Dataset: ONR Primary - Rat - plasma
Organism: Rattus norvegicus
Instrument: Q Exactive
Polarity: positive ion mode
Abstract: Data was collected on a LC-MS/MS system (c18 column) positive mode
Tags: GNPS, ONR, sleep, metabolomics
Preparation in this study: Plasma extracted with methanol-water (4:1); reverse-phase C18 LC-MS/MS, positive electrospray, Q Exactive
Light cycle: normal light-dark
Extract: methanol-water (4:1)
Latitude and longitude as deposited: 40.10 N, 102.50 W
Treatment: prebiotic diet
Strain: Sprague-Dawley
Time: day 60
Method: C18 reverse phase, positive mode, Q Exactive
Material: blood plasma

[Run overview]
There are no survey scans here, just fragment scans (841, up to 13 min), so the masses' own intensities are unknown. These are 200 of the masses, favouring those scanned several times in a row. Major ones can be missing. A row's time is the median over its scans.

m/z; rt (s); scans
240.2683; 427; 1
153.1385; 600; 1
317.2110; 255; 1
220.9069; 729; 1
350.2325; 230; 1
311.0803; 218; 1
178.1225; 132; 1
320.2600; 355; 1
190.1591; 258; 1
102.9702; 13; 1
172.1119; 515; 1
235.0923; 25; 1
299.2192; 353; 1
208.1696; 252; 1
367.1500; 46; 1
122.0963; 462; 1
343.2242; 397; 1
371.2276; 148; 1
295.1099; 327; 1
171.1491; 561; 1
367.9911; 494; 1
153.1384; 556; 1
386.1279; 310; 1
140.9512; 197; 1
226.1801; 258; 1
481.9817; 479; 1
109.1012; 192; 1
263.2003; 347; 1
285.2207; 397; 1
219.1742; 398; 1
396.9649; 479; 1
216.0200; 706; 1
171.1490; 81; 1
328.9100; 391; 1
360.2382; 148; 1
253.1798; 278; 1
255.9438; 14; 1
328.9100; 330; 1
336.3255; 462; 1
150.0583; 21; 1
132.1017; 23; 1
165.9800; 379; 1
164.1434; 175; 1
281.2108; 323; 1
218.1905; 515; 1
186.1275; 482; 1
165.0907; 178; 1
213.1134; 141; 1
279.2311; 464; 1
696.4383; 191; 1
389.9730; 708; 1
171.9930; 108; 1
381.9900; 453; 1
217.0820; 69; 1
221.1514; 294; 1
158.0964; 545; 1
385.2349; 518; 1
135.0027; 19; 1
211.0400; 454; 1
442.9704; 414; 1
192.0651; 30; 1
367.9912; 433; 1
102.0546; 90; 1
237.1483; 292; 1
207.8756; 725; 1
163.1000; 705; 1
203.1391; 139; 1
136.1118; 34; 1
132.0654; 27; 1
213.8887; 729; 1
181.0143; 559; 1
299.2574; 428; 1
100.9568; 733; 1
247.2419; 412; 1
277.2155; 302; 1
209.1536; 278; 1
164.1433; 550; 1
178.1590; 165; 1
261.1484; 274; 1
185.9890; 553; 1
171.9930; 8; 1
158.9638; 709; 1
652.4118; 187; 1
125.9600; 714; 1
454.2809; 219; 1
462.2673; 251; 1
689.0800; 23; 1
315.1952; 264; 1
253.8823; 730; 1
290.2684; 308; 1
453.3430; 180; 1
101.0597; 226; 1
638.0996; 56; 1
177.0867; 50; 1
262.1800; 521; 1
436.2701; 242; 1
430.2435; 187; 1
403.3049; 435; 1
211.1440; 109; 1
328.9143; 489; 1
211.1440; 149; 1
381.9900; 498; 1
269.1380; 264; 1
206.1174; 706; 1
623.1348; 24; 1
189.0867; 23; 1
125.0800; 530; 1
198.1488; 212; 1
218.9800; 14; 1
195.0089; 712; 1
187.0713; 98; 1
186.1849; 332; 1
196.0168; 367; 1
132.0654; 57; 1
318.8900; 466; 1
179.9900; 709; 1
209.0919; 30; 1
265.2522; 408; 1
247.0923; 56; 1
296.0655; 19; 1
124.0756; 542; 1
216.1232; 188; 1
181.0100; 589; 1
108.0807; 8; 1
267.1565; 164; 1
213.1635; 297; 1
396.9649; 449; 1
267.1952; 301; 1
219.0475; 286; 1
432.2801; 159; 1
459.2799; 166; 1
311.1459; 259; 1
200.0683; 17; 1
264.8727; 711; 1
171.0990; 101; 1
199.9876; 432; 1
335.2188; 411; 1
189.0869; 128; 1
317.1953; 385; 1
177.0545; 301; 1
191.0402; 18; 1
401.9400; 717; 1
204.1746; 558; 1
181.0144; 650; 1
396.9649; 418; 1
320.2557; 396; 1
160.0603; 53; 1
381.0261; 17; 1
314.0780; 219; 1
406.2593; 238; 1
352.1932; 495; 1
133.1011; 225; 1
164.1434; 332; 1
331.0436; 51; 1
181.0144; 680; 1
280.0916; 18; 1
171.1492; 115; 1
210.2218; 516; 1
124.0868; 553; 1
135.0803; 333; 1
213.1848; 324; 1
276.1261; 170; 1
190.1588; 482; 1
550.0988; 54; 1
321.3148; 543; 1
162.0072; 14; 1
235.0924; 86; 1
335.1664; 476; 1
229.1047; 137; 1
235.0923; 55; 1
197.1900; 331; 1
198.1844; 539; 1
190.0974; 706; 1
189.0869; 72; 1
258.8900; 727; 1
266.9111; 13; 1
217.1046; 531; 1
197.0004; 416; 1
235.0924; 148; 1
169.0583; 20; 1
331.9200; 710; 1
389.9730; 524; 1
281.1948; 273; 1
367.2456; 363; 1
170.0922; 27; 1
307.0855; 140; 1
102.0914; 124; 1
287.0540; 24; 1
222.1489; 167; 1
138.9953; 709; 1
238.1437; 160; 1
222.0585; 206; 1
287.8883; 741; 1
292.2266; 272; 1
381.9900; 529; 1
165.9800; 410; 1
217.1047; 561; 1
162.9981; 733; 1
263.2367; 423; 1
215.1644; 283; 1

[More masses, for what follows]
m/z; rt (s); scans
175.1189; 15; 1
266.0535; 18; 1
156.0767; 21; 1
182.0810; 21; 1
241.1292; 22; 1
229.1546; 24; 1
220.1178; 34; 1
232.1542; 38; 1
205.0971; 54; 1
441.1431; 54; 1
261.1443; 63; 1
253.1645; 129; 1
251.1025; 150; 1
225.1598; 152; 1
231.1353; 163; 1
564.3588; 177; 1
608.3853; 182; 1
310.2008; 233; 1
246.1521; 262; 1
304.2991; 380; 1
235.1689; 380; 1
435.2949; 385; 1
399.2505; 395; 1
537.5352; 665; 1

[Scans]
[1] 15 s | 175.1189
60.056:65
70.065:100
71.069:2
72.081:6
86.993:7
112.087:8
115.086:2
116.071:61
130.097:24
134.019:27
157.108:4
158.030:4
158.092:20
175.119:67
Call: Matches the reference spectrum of Arginine. Formula C6H14N4O2, ion [M+H]+, structure N=C(N)NCCCC(N)C(=O)O. No standard was run, so an isomer is possible.
Annotated peaks: 70.065 = C4H8N+; 72.081 = C4H10N+; 112.087 = C5H10N3+; 115.086 = C5H11N2O+; 116.071 = C5H10NO2+ (*CCCC(N)C(=O)O); 130.097 = C5H12N3O+; 157.108 = C6H13N4O+; 158.092 = C6H12N3O2+; 175.119 = C6H15N4O2+ (precursor)

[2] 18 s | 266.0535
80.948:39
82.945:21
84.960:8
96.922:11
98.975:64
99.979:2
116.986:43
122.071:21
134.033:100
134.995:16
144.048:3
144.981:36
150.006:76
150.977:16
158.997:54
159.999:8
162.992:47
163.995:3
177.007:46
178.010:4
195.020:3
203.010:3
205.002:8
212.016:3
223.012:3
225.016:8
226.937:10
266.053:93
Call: [M+K]+ of C9H13N3O4, probably Deoxycytidine, N=c1ccn(C2CC(O)C(CO)O2)c(O)n1.

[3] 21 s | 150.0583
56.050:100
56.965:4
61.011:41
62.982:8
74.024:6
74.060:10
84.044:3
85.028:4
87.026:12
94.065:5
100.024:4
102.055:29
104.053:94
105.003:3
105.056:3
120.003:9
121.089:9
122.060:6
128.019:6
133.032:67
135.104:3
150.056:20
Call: Methionine, C5H11NO2S, [M+H]+, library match (level 2). SMILES NC(CCSC)C(=O)O.
Annotated peaks: 56.050 = C3H6N+; 61.011 = C2H5S+; 74.024 = C2H4NO2+; 74.060 = C3H8NO+; 84.044 = C4H6NO+; 85.028 = C4H5O2+; 87.026 = C4H7S+; 102.055 = C4H8NO2+; 104.053 = C4H10NS+; 133.032 = C5H9O2S+

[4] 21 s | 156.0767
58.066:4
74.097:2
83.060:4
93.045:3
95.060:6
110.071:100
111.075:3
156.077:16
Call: C6H9N3O2, seen as [M+H]+. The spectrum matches histidine, NC(Cc1cnc[nH]1)C(=O)O (MSI level 2). A positional isomer or stereoisomer could give the same spectrum.
Annotated peaks: 83.060 = C4H7N2+ (*Cc1cnc[nH]1); 93.045 = C5H5N2+; 95.060 = C5H7N2+; 110.071 = C5H8N3+ histidine immonium; 156.077 = C6H10N3O2+ (precursor)

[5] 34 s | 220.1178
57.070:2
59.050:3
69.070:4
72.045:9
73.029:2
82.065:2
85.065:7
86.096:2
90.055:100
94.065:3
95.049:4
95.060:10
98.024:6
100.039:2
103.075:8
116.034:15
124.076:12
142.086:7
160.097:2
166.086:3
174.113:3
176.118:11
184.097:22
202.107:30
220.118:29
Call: pantothenic acid, C9H17NO5, [M+H]+, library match (level 2). SMILES C(CNC(=O)C(O)C(C)(C)CO)C(=O)O.
Annotated peaks: 57.070 = C4H9+; 59.050 = C3H7O+; 69.070 = C5H9+; 72.045 = C3H6NO+; 73.029 = C3H5O2+; 85.065 = C5H9O+; 86.096 = C5H12N+; 90.055 = C3H8NO2+; 95.049 = C6H7O+; 98.024 = C4H4NO2+; 100.039 = C4H6NO2+; 103.075 = C5H11O2+ (*C(O)C(C)(C)CO); 116.034 = C4H6NO3+ (*C(=O)NCCC(=O)O); 124.076 = C7H10NO+; 142.086 = C7H12NO2+; 160.097 = C7H14NO3+ (*CNC(=O)C(O)C(C)(C)CO); 166.086 = C9H12NO2+; 174.113 = C8H16NO3+; 184.097 = C9H14NO3+; 202.107 = C9H16NO4+; 220.118 = C9H18NO5+ (precursor)

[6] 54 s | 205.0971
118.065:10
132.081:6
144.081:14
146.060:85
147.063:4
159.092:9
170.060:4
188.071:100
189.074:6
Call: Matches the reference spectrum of Tryptophan. Formula C11H12N2O2, ion [M+H]+, structure NC(Cc1c[nH]c2ccccc12)C(=O)O. Ambiguous: O=C(O)CNCc1c[nH]c2ccccc12 fits too.
Annotated peaks: 118.065 = C8H8N+; 132.081 = C9H10N+; 144.081 = C10H10N+; 146.060 = C9H8NO+; 159.092 = C10H11N2+; 170.060 = C11H8NO+; 188.071 = C11H10NO2+

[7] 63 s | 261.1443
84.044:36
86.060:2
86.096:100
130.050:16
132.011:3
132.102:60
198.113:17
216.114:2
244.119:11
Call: [M+H]+, C11H20N2O5, CC(C)CC(NC(=O)CCC(N)C(=O)O)C(=O)O, gamma-Glutamylleucine [level 2] No standard was run, so an isomer is possible.
Annotated peaks: 84.044 = C4H6NO+; 86.060 = C4H8NO+; 86.096 = C5H12N+; 130.050 = C5H8NO3+; 132.102 = C6H14NO2+; 198.113 = C10H16NO3+

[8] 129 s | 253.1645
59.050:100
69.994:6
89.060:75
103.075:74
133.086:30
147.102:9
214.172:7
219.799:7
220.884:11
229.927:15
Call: [M+H]+ of C11H24O6. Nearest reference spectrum 2,5,8,11,14-Pentaoxahexadecan-16-ol, COCCOCCOCCOCCOCCO; the fit is partial, so an isomer is as likely.
Annotated peaks: 59.050 = C3H7O+; 89.060 = C4H9O2+; 103.075 = C5H11O2+; 133.086 = C6H13O3+; 147.102 = C7H15O3+

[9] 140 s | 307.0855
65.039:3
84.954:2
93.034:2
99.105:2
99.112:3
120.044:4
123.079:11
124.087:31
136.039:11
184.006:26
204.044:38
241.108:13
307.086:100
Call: [M+H]+ of C13H14N4O3S, probably Cc1cc(C)nc(NS(=O)(=O)c2ccc(NC=O)cc2)n1. Estimated probability 0.72.
Structure candidates for C13H14N4O3S [M+H]+, most likely first: Cc1cc(C)nc(NS(=O)(=O)c2ccc(NC=O)cc2)n1, p=72%; other, p=28%
Annotated peaks: 65.039 = C5H5+; 93.034 = C6H5O+; 120.044 = C7H6NO+ (*c1ccc(NC=O)cc1); 123.079 = C6H9N3+•; 124.087 = C6H10N3+ (*Nc1nc(C)cc(C)n1); 136.039 = C7H6NO2+; 184.006 = C7H6NO3S+ (*S(=O)(=O)c1ccc(NC=O)cc1); 204.044 = C6H10N3O3S+; 241.108 = C13H13N4O+; 307.086 = C13H15N4O3S+ (precursor)

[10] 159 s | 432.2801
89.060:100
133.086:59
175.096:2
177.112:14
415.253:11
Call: [M+NH4]+ of C18H38O10, probably Nonaethylene glycol, OCCOCCOCCOCCOCCOCCOCCOCCOCCO. Estimated probability 0.88. Likely class: Organooxygen compounds.
Structure candidates for C18H38O10 [M+NH4]+, most likely first: Nonaethylene glycol, OCCOCCOCCOCCOCCOCCOCCOCCOCCO, p=88%; other, p=12%
Annotated peaks: 89.060 = C4H9O2+ (*CCOCCO); 133.086 = C6H13O3+ (*CCOCCOCCO); 177.112 = C8H17O4+ (*CCOCCOCCOCCO); 415.253 = C18H39O10+

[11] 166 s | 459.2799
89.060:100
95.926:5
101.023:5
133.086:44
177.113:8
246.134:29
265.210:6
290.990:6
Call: [M+H]+ of C20H42O11, probably decaethylene glycol, OCCOCCOCCOCCOCCOCCOCCOCCOCCOCCO. Estimated probability 0.88.
Structure candidates for C20H42O11 [M+H]+, most likely first: decaethylene glycol, OCCOCCOCCOCCOCCOCCOCCOCCOCCOCCO, p=88%; other, p=12%
Annotated peaks: 89.060 = C4H9O2+ (*CCOCCO); 101.023 = C4H5O3+; 133.086 = C6H13O3+ (*CCOCCOCCO); 177.113 = C8H17O4+ (*CCOCCOCCOCCO)

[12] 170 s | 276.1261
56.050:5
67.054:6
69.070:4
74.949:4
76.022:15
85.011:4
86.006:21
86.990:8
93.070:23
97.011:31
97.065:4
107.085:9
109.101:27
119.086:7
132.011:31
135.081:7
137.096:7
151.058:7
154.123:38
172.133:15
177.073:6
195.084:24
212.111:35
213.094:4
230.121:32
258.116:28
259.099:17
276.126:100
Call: Tentatively 2-(7-carboxyheptyl)-1,3-thiazolidine-4-carboxylic acid, O=C(O)CCCCCCCC1NC(C(=O)O)CS1 (C12H21NO4S, [M+H]+). Estimated probability 0.67.
Structure candidates for C12H21NO4S [M+H]+, most likely first: 2-(7-carboxyheptyl)-1,3-thiazolidine-4-carboxylic acid, O=C(O)CCCCCCCC1NC(C(=O)O)CS1, p=67%; other, p=33%
Annotated peaks: 56.050 = C3H6N+; 67.054 = C5H7+; 69.070 = C5H9+; 76.022 = C2H6NS+; 85.011 = C4H5S+; 86.006 = C3H4NS+; 86.990 = C3H3OS+; 93.070 = C7H9+; 97.011 = C5H5S+; 97.065 = C6H9O+; 107.085 = C8H11+; 109.101 = C8H13+; 119.086 = C9H11+; 132.011 = C4H6NO2S+; 135.081 = C9H11O+; 137.096 = C9H13O+; 151.058 = C9H11S+; 154.123 = C9H16NO+; 172.133 = C9H18NO2+; 177.073 = C11H13S+; 195.084 = C11H15OS+; 212.111 = C11H18NOS+; 213.094 = C11H17O2S+; 230.121 = C11H20NO2S+; 258.116 = C12H20NO3S+; 259.099 = C12H19O4S+; 276.126 = C12H22NO4S+ (precursor)

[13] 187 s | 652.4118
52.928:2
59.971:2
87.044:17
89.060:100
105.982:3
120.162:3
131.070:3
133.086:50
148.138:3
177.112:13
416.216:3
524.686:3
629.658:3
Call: [M+NH4]+ of C28H58O15, probably HO-PEG14-OH, OCCOCCOCCOCCOCCOCCOCCOCCOCCOCCOCCOCCOCCOCCO. Estimated probability 0.85. Likely class: Organooxygen compounds.
Structure candidates for C28H58O15 [M+NH4]+, most likely first: HO-PEG14-OH, OCCOCCOCCOCCOCCOCCOCCOCCOCCOCCOCCOCCOCCOCCO, p=85%; other, p=15%
Annotated peaks: 87.044 = C4H7O2+; 89.060 = C4H9O2+ (*CCOCCO); 133.086 = C6H13O3+ (*CCOCCOCCO); 177.112 = C8H17O4+ (*CCOCCOCCOCCO)

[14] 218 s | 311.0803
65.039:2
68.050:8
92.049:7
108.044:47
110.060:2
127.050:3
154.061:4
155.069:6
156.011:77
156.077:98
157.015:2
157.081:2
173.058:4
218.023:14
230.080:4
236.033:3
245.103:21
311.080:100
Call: Level 2: Sulfadimethoxine | C12H14N4O4S | [M+H]+ | COc1cc(NS(=O)(=O)c2ccc(N)cc2)nc(OC)n1 Alternative with the same formula: Sulfadoxine (COc1ncnc(NS(=O)(=O)c2ccc(N)cc2)c1OC).
Annotated peaks: 65.039 = C5H5+; 92.049 = C6H6N+; 108.044 = C6H6NO+; 110.060 = C6H8NO+; 127.050 = C5H7N2O2+; 154.061 = C6H8N3O2+; 156.011 = C6H6NO2S+; 156.077 = C6H10N3O2+; 218.023 = C6H8N3O4S+; 245.103 = C12H13N4O2+; 311.080 = C12H15N4O4S+ (precursor)

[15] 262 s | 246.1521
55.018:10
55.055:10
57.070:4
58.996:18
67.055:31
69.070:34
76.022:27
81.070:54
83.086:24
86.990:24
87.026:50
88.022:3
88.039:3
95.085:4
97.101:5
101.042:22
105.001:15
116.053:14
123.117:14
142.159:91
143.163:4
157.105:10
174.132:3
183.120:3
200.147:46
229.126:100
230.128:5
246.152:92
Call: [M+H]+ of C12H23NO2S, probably 2-octyl-1,3-thiazolidine-4-carboxylic acid, CCCCCCCCC1NC(C(=O)O)CS1. Estimated probability 0.70.
Structure candidates for C12H23NO2S [M+H]+, most likely first: 2-octyl-1,3-thiazolidine-4-carboxylic acid, CCCCCCCCC1NC(C(=O)O)CS1, p=70%; other, p=30%
Annotated peaks: 55.018 = C3H3O+; 55.055 = C4H7+; 57.070 = C4H9+ (*CCCC); 58.996 = C2H3S+; 67.055 = C5H7+; 69.070 = C5H9+; 76.022 = C2H6NS+; 81.070 = C6H9+; 83.086 = C6H11+; 86.990 = C3H3OS+; 87.026 = C4H7S+; 95.085 = C7H11+; 97.101 = C7H13+; 101.042 = C5H9S+; 105.001 = C3H5O2S+; 116.053 = C5H10NS+; 123.117 = C9H15+; 142.159 = C9H20N+; 157.105 = C9H17S+; 200.147 = C11H22NS+; 229.126 = C12H21O2S+; 246.152 = C12H24NO2S+ (precursor)

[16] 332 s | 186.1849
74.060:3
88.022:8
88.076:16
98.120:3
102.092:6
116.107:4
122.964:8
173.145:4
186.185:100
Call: Tentatively undecanamide, CCCCCCCCCCC(N)=O or a related isomer (C11H23NO, [M+H]+). Estimated probability 0.60.
Annotated peaks: 74.060 = C3H8NO+; 88.076 = C4H10NO+; 102.092 = C5H12NO+; 116.107 = C6H14NO+; 186.185 = C11H24NO+ (precursor)

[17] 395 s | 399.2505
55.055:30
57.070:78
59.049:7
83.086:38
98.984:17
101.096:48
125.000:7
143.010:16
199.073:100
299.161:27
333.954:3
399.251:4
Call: Best structure, with high confidence: Tri(butoxyethyl)phosphate, CCCCOCCOP(=O)(OCCOCCCC)OCCOCCCC (C18H39O7P, [M+H]+). Estimated probability 0.97.
Structure candidates for C18H39O7P [M+H]+, most likely first: Tri(butoxyethyl)phosphate, CCCCOCCOP(=O)(OCCOCCCC)OCCOCCCC, p=97%; other, p=3%
Annotated peaks: 55.055 = C4H7+; 57.070 = C4H9+ (*CCCC); 59.049 = C3H7O+; 83.086 = C6H11+; 98.984 = H4O4P+; 101.096 = C6H13O+ (*CCOCCCC); 125.000 = C2H6O4P+; 143.010 = C2H8O5P+; 199.073 = C6H16O5P+; 299.161 = C12H28O6P+ (*OP(=O)(OCCOCCCC)OCCOCCCC); 399.251 = C18H40O7P+ (precursor)

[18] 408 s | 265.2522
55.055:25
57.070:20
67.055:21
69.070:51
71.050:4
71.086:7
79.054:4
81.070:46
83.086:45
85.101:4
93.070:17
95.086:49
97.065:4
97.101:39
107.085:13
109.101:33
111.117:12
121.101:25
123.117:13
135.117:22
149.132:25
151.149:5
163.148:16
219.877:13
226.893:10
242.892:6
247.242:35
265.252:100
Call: [M+H-H2O]+ of FA 18:1, C18H34O2; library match, given at the level the spectrum supports. The chain is known only by its carbons and double bonds.
Annotated peaks: 55.055 = C4H7+; 57.070 = C4H9+; 67.055 = C5H7+; 69.070 = C5H9+; 71.050 = C4H7O+; 71.086 = C5H11+; 79.054 = C6H7+; 81.070 = C6H9+; 83.086 = C6H11+; 85.101 = C6H13+; 93.070 = C7H9+; 95.086 = C7H11+; 97.065 = C6H9O+; 97.101 = C7H13+; 107.085 = C8H11+; 109.101 = C8H13+; 111.117 = C8H15+; 121.101 = C9H13+; 123.117 = C9H15+; 135.117 = C10H15+; 149.132 = C11H17+; 151.149 = C11H19+; 163.148 = C12H19+; 247.242 = C18H31+; 265.252 = C18H33O+ (precursor)

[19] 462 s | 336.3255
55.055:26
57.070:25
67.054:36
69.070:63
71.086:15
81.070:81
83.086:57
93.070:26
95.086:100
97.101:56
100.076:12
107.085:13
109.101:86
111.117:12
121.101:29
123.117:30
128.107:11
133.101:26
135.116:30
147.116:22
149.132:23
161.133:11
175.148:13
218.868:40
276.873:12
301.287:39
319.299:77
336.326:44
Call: A weak lead: FA 22:2 amide, C22H41NO, [M+H]+. Estimated probability 0.90.
Annotated peaks: 55.055 = C4H7+; 57.070 = C4H9+; 67.054 = C5H7+; 69.070 = C5H9+; 71.086 = C5H11+; 81.070 = C6H9+; 83.086 = C6H11+; 93.070 = C7H9+; 95.086 = C7H11+; 97.101 = C7H13+; 100.076 = C5H10NO+; 107.085 = C8H11+; 109.101 = C8H13+; 111.117 = C8H15+; 121.101 = C9H13+; 123.117 = C9H15+; 128.107 = C7H14NO+; 133.101 = C10H13+; 135.116 = C10H15+; 147.116 = C11H15+; 149.132 = C11H17+; 161.133 = C12H17+; 175.148 = C13H19+; 319.299 = C22H39O+; 336.326 = C22H42NO+ (precursor)

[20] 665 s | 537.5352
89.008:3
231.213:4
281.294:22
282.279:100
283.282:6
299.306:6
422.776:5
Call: Tentatively N-[2-(hexadecanoylamino)ethyl]hexadecanamide, CCCCCCCCCCCCCCCC(=O)NCCNC(=O)CCCCCCCCCCCCCCC or a related isomer (C34H68N2O2, [M+H]+). Estimated probability 0.67. Likely class: Fatty Acyls.
Annotated peaks: 281.294 = C18H37N2+; 282.279 = C18H36NO+; 299.306 = C18H39N2O+

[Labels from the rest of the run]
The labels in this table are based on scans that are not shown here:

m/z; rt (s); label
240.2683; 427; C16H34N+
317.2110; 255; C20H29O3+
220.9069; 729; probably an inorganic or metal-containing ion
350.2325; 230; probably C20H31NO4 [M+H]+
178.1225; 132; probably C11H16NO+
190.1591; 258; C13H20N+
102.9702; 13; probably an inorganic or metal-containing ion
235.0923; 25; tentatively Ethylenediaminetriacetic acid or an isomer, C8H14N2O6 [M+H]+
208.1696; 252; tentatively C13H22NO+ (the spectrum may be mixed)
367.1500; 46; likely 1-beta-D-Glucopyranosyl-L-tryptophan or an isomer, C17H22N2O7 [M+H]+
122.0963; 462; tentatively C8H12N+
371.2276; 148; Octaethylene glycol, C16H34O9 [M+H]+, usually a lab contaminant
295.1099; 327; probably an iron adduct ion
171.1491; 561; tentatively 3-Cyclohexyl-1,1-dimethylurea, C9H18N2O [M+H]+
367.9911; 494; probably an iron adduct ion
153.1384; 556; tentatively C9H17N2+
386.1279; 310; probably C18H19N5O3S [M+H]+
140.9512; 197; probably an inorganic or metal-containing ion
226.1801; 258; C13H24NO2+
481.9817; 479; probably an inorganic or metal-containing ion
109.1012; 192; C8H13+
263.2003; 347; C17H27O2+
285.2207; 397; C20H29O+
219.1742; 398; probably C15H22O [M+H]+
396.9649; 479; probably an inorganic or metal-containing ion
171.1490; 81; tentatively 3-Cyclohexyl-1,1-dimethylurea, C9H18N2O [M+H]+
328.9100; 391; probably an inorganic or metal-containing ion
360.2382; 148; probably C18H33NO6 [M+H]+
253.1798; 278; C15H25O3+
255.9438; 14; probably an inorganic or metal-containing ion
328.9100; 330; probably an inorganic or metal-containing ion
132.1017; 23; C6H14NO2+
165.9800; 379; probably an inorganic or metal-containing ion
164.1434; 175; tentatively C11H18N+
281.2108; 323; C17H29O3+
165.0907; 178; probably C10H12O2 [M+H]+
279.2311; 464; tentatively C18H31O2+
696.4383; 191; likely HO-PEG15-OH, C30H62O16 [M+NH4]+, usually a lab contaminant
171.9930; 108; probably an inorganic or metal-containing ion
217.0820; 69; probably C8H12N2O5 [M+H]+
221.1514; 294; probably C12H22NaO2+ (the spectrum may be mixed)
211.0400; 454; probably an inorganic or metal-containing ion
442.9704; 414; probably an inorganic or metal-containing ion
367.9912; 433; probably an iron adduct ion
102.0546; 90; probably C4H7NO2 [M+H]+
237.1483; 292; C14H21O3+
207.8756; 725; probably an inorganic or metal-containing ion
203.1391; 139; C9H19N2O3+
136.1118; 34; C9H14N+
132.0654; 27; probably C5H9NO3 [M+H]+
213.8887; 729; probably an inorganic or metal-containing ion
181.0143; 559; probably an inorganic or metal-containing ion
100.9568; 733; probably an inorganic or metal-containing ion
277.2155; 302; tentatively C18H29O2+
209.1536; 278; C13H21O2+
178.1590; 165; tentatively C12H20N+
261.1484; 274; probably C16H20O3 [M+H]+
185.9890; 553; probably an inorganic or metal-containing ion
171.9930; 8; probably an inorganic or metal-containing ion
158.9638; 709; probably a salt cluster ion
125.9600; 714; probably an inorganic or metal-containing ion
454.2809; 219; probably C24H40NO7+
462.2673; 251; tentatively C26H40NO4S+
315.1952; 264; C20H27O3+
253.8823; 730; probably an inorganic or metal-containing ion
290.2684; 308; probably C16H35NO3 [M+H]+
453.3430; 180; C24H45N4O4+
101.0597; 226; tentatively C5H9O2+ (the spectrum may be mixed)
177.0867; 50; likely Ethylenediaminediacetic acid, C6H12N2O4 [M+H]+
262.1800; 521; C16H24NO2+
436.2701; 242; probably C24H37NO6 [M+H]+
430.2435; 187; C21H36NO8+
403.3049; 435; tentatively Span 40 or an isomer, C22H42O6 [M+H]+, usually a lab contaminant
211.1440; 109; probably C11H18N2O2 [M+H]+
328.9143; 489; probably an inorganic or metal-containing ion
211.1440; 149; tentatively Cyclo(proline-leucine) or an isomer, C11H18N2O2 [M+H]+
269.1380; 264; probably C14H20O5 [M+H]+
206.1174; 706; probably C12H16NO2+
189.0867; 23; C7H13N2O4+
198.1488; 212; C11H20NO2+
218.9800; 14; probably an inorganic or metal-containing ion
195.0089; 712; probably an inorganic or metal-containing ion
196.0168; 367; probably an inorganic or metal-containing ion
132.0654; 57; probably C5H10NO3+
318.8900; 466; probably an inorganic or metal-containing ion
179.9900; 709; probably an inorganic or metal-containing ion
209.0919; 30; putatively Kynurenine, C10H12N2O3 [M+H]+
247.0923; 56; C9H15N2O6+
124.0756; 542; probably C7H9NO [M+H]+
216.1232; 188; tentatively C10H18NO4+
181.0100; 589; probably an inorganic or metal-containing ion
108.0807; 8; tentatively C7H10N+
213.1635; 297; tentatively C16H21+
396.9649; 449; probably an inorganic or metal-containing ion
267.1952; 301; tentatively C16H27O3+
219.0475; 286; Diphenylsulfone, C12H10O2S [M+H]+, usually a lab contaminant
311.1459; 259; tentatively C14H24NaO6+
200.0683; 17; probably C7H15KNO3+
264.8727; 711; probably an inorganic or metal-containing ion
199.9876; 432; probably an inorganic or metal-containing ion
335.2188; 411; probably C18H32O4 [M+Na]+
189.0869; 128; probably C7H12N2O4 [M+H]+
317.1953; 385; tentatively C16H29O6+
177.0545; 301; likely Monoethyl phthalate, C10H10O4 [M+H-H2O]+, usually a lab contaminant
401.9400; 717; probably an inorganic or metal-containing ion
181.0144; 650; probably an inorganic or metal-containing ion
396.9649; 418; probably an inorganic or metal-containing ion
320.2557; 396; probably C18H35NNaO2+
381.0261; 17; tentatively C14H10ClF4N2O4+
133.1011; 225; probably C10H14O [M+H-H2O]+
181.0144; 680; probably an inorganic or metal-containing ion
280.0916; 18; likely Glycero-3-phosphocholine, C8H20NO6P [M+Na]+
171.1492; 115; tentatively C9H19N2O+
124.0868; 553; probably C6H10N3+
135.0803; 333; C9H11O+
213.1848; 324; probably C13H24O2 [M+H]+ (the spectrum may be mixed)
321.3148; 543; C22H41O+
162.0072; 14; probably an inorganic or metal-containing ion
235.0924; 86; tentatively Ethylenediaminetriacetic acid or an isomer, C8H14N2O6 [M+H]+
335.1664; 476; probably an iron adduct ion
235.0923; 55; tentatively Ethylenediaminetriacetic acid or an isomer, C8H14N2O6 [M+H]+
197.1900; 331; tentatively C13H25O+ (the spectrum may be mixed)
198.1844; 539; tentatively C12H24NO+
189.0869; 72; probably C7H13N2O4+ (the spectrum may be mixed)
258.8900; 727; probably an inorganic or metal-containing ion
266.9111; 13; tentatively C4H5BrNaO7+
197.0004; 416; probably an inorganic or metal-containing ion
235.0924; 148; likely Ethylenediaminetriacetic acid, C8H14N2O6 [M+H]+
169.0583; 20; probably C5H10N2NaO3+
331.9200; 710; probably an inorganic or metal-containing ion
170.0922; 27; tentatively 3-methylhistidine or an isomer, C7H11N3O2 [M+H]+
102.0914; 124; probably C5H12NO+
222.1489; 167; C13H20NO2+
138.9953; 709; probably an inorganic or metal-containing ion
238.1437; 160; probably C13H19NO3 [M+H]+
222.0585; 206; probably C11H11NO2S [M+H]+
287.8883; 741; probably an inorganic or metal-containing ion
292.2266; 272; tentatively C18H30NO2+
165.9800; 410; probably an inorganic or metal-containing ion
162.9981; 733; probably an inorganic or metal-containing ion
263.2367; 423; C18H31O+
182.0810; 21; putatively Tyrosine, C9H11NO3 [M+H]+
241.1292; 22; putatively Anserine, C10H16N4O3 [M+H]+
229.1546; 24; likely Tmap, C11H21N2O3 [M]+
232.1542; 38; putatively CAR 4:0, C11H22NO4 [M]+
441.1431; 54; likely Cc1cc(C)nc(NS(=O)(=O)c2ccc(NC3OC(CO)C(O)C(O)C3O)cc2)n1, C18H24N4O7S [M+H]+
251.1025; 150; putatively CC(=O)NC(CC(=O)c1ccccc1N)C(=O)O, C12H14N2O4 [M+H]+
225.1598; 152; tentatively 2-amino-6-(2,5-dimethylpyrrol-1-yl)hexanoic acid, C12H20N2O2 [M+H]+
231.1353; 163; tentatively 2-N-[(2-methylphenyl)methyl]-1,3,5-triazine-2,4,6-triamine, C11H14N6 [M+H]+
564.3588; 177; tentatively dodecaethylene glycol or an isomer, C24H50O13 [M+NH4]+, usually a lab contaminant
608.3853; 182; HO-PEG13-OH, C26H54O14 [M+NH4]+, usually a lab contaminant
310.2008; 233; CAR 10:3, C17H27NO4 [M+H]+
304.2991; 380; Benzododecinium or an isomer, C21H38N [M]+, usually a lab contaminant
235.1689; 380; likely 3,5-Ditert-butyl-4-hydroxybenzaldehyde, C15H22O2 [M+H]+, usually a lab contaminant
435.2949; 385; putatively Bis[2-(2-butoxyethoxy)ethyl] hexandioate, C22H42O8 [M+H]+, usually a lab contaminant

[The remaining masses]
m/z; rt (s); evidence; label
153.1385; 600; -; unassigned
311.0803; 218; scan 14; putatively Sulfadimethoxine or an isomer, C12H14N4O4S [M+H]+, often an added standard
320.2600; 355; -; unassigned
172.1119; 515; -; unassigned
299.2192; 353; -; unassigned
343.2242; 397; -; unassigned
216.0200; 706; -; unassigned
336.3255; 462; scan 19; tentatively FA 22:2 amide, C22H41NO [M+H]+, usually a lab contaminant
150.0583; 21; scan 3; putatively Methionine, C5H11NO2S [M+H]+
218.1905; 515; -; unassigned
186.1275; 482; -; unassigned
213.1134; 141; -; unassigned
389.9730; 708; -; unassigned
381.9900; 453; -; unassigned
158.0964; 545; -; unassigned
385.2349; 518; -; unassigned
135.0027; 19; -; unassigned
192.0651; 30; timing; probably [M+H-NH3]+ of the molecule that gives 209.0919 (putatively Kynurenine)
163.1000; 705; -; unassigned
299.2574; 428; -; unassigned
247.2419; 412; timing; probably [M+H-2H2O]+ of the molecule that gives 265.2522 (putatively FA 18:1)
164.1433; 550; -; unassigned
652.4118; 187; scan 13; likely HO-PEG14-OH, C28H58O15 [M+NH4]+, usually a lab contaminant
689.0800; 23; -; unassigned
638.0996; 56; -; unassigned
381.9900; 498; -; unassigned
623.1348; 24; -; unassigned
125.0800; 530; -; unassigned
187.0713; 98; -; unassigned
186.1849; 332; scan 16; tentatively undecanamide or an isomer, C11H23NO [M+H]+
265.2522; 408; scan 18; putatively FA 18:1, C18H34O2 [M+H-H2O]+
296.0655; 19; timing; probably [M+K]+ of the molecule that gives 280.0916 (likely Glycero-3-phosphocholine)
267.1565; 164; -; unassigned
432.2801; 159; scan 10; likely Nonaethylene glycol, C18H38O10 [M+NH4]+, usually a lab contaminant
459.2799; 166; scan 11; likely decaethylene glycol, C20H42O11 [M+H]+, usually a lab contaminant
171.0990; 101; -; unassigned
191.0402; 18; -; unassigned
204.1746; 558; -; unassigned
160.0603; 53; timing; probably [M+H-NH3]+ of the molecule that gives 177.0867 (likely Ethylenediaminediacetic acid)
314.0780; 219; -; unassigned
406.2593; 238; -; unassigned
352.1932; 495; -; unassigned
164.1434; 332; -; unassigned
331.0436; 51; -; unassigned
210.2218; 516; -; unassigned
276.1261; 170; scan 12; tentatively 2-(7-carboxyheptyl)-1,3-thiazolidine-4-carboxylic acid, C12H21NO4S [M+H]+
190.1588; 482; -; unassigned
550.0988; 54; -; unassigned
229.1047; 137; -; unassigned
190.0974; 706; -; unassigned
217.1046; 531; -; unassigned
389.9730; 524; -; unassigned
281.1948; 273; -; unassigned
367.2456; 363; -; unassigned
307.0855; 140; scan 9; likely Cc1cc(C)nc(NS(=O)(=O)c2ccc(NC=O)cc2)n1, C13H14N4O3S [M+H]+
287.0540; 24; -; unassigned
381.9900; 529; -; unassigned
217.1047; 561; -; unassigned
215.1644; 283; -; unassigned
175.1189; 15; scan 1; putatively Arginine, C6H14N4O2 [M+H]+
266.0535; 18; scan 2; likely Deoxycytidine, C9H13N3O4 [M+K]+
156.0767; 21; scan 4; putatively histidine, C6H9N3O2 [M+H]+
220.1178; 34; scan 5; putatively pantothenic acid, C9H17NO5 [M+H]+
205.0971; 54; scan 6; putatively Tryptophan or an isomer, C11H12N2O2 [M+H]+
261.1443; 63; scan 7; putatively gamma-Glutamylleucine or an isomer, C11H20N2O5 [M+H]+
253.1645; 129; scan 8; tentatively 2,5,8,11,14-Pentaoxahexadecan-16-ol or an isomer, C11H24O6 [M+H]+, usually a lab contaminant
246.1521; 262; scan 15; likely 2-octyl-1,3-thiazolidine-4-carboxylic acid, C12H23NO2S [M+H]+
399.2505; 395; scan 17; Tri(butoxyethyl)phosphate, C18H39O7P [M+H]+, usually a lab contaminant
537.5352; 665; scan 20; tentatively N-[2-(hexadecanoylamino)ethyl]hexadecanamide or an isomer, C34H68N2O2 [M+H]+, usually a lab contaminant

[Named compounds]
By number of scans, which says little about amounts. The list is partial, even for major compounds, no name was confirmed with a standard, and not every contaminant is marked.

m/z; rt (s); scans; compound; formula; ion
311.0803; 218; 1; putatively Sulfadimethoxine or an isomer, often an added standard; C12H14N4O4S; [M+H]+
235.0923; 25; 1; tentatively Ethylenediaminetriacetic acid or an isomer; C8H14N2O6; [M+H]+
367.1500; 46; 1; likely 1-beta-D-Glucopyranosyl-L-tryptophan or an isomer; C17H22N2O7; [M+H]+
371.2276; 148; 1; Octaethylene glycol, usually a lab contaminant; C16H34O9; [M+H]+
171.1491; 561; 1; tentatively 3-Cyclohexyl-1,1-dimethylurea; C9H18N2O; [M+H]+
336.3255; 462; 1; tentatively FA 22:2 amide, usually a lab contaminant; C22H41NO; [M+H]+
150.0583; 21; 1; putatively Methionine; C5H11NO2S; [M+H]+
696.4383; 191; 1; likely HO-PEG15-OH, usually a lab contaminant; C30H62O16; [M+NH4]+
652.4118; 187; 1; likely HO-PEG14-OH, usually a lab contaminant; C28H58O15; [M+NH4]+
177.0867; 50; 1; likely Ethylenediaminediacetic acid; C6H12N2O4; [M+H]+
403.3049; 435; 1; tentatively Span 40 or an isomer, usually a lab contaminant; C22H42O6; [M+H]+
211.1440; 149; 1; tentatively Cyclo(proline-leucine) or an isomer; C11H18N2O2; [M+H]+
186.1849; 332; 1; tentatively undecanamide or an isomer; C11H23NO; [M+H]+
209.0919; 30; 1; putatively Kynurenine; C10H12N2O3; [M+H]+
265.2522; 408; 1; putatively FA 18:1; C18H34O2; [M+H-H2O]+
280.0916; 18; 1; likely Glycero-3-phosphocholine; C8H20NO6P; [M+Na]+
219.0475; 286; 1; Diphenylsulfone, usually a lab contaminant; C12H10O2S; [M+H]+
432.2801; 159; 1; likely Nonaethylene glycol, usually a lab contaminant; C18H38O10; [M+NH4]+
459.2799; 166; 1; likely decaethylene glycol, usually a lab contaminant; C20H42O11; [M+H]+
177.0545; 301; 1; likely Monoethyl phthalate, usually a lab contaminant; C10H10O4; [M+H-H2O]+
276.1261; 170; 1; tentatively 2-(7-carboxyheptyl)-1,3-thiazolidine-4-carboxylic acid; C12H21NO4S; [M+H]+
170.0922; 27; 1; tentatively 3-methylhistidine or an isomer; C7H11N3O2; [M+H]+
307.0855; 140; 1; likely Cc1cc(C)nc(NS(=O)(=O)c2ccc(NC=O)cc2)n1; C13H14N4O3S; [M+H]+
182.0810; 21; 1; putatively Tyrosine; C9H11NO3; [M+H]+
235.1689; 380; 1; likely 3,5-Ditert-butyl-4-hydroxybenzaldehyde, usually a lab contaminant; C15H22O2; [M+H]+
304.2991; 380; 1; Benzododecinium or an isomer, usually a lab contaminant; C21H38N; [M]+
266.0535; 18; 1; likely Deoxycytidine; C9H13N3O4; [M+K]+
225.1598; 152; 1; tentatively 2-amino-6-(2,5-dimethylpyrrol-1-yl)hexanoic acid; C12H20N2O2; [M+H]+
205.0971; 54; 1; putatively Tryptophan or an isomer; C11H12N2O2; [M+H]+
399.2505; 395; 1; Tri(butoxyethyl)phosphate, usually a lab contaminant; C18H39O7P; [M+H]+
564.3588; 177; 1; tentatively dodecaethylene glycol or an isomer, usually a lab contaminant; C24H50O13; [M+NH4]+
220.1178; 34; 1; putatively pantothenic acid; C9H17NO5; [M+H]+
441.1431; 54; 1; likely Cc1cc(C)nc(NS(=O)(=O)c2ccc(NC3OC(CO)C(O)C(O)C3O)cc2)n1; C18H24N4O7S; [M+H]+
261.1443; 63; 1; putatively gamma-Glutamylleucine or an isomer; C11H20N2O5; [M+H]+
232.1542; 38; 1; putatively CAR 4:0; C11H22NO4; [M]+
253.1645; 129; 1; tentatively 2,5,8,11,14-Pentaoxahexadecan-16-ol or an isomer, usually a lab contaminant; C11H24O6; [M+H]+
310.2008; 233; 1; CAR 10:3; C17H27NO4; [M+H]+
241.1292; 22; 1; putatively Anserine; C10H16N4O3; [M+H]+
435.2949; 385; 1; putatively Bis[2-(2-butoxyethoxy)ethyl] hexandioate, usually a lab contaminant; C22H42O8; [M+H]+
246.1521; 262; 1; likely 2-octyl-1,3-thiazolidine-4-carboxylic acid; C12H23NO2S; [M+H]+
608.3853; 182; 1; HO-PEG13-OH, usually a lab contaminant; C26H54O14; [M+NH4]+
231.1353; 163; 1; tentatively 2-N-[(2-methylphenyl)methyl]-1,3,5-triazine-2,4,6-triamine; C11H14N6; [M+H]+
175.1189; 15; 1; putatively Arginine; C6H14N4O2; [M+H]+
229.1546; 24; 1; likely Tmap; C11H21N2O3; [M]+
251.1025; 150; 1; putatively CC(=O)NC(CC(=O)c1ccccc1N)C(=O)O; C12H14N2O4; [M+H]+
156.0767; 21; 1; putatively histidine; C6H9N3O2; [M+H]+
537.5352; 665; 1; tentatively N-[2-(hexadecanoylamino)ethyl]hexadecanamide or an isomer, usually a lab contaminant; C34H68N2O2; [M+H]+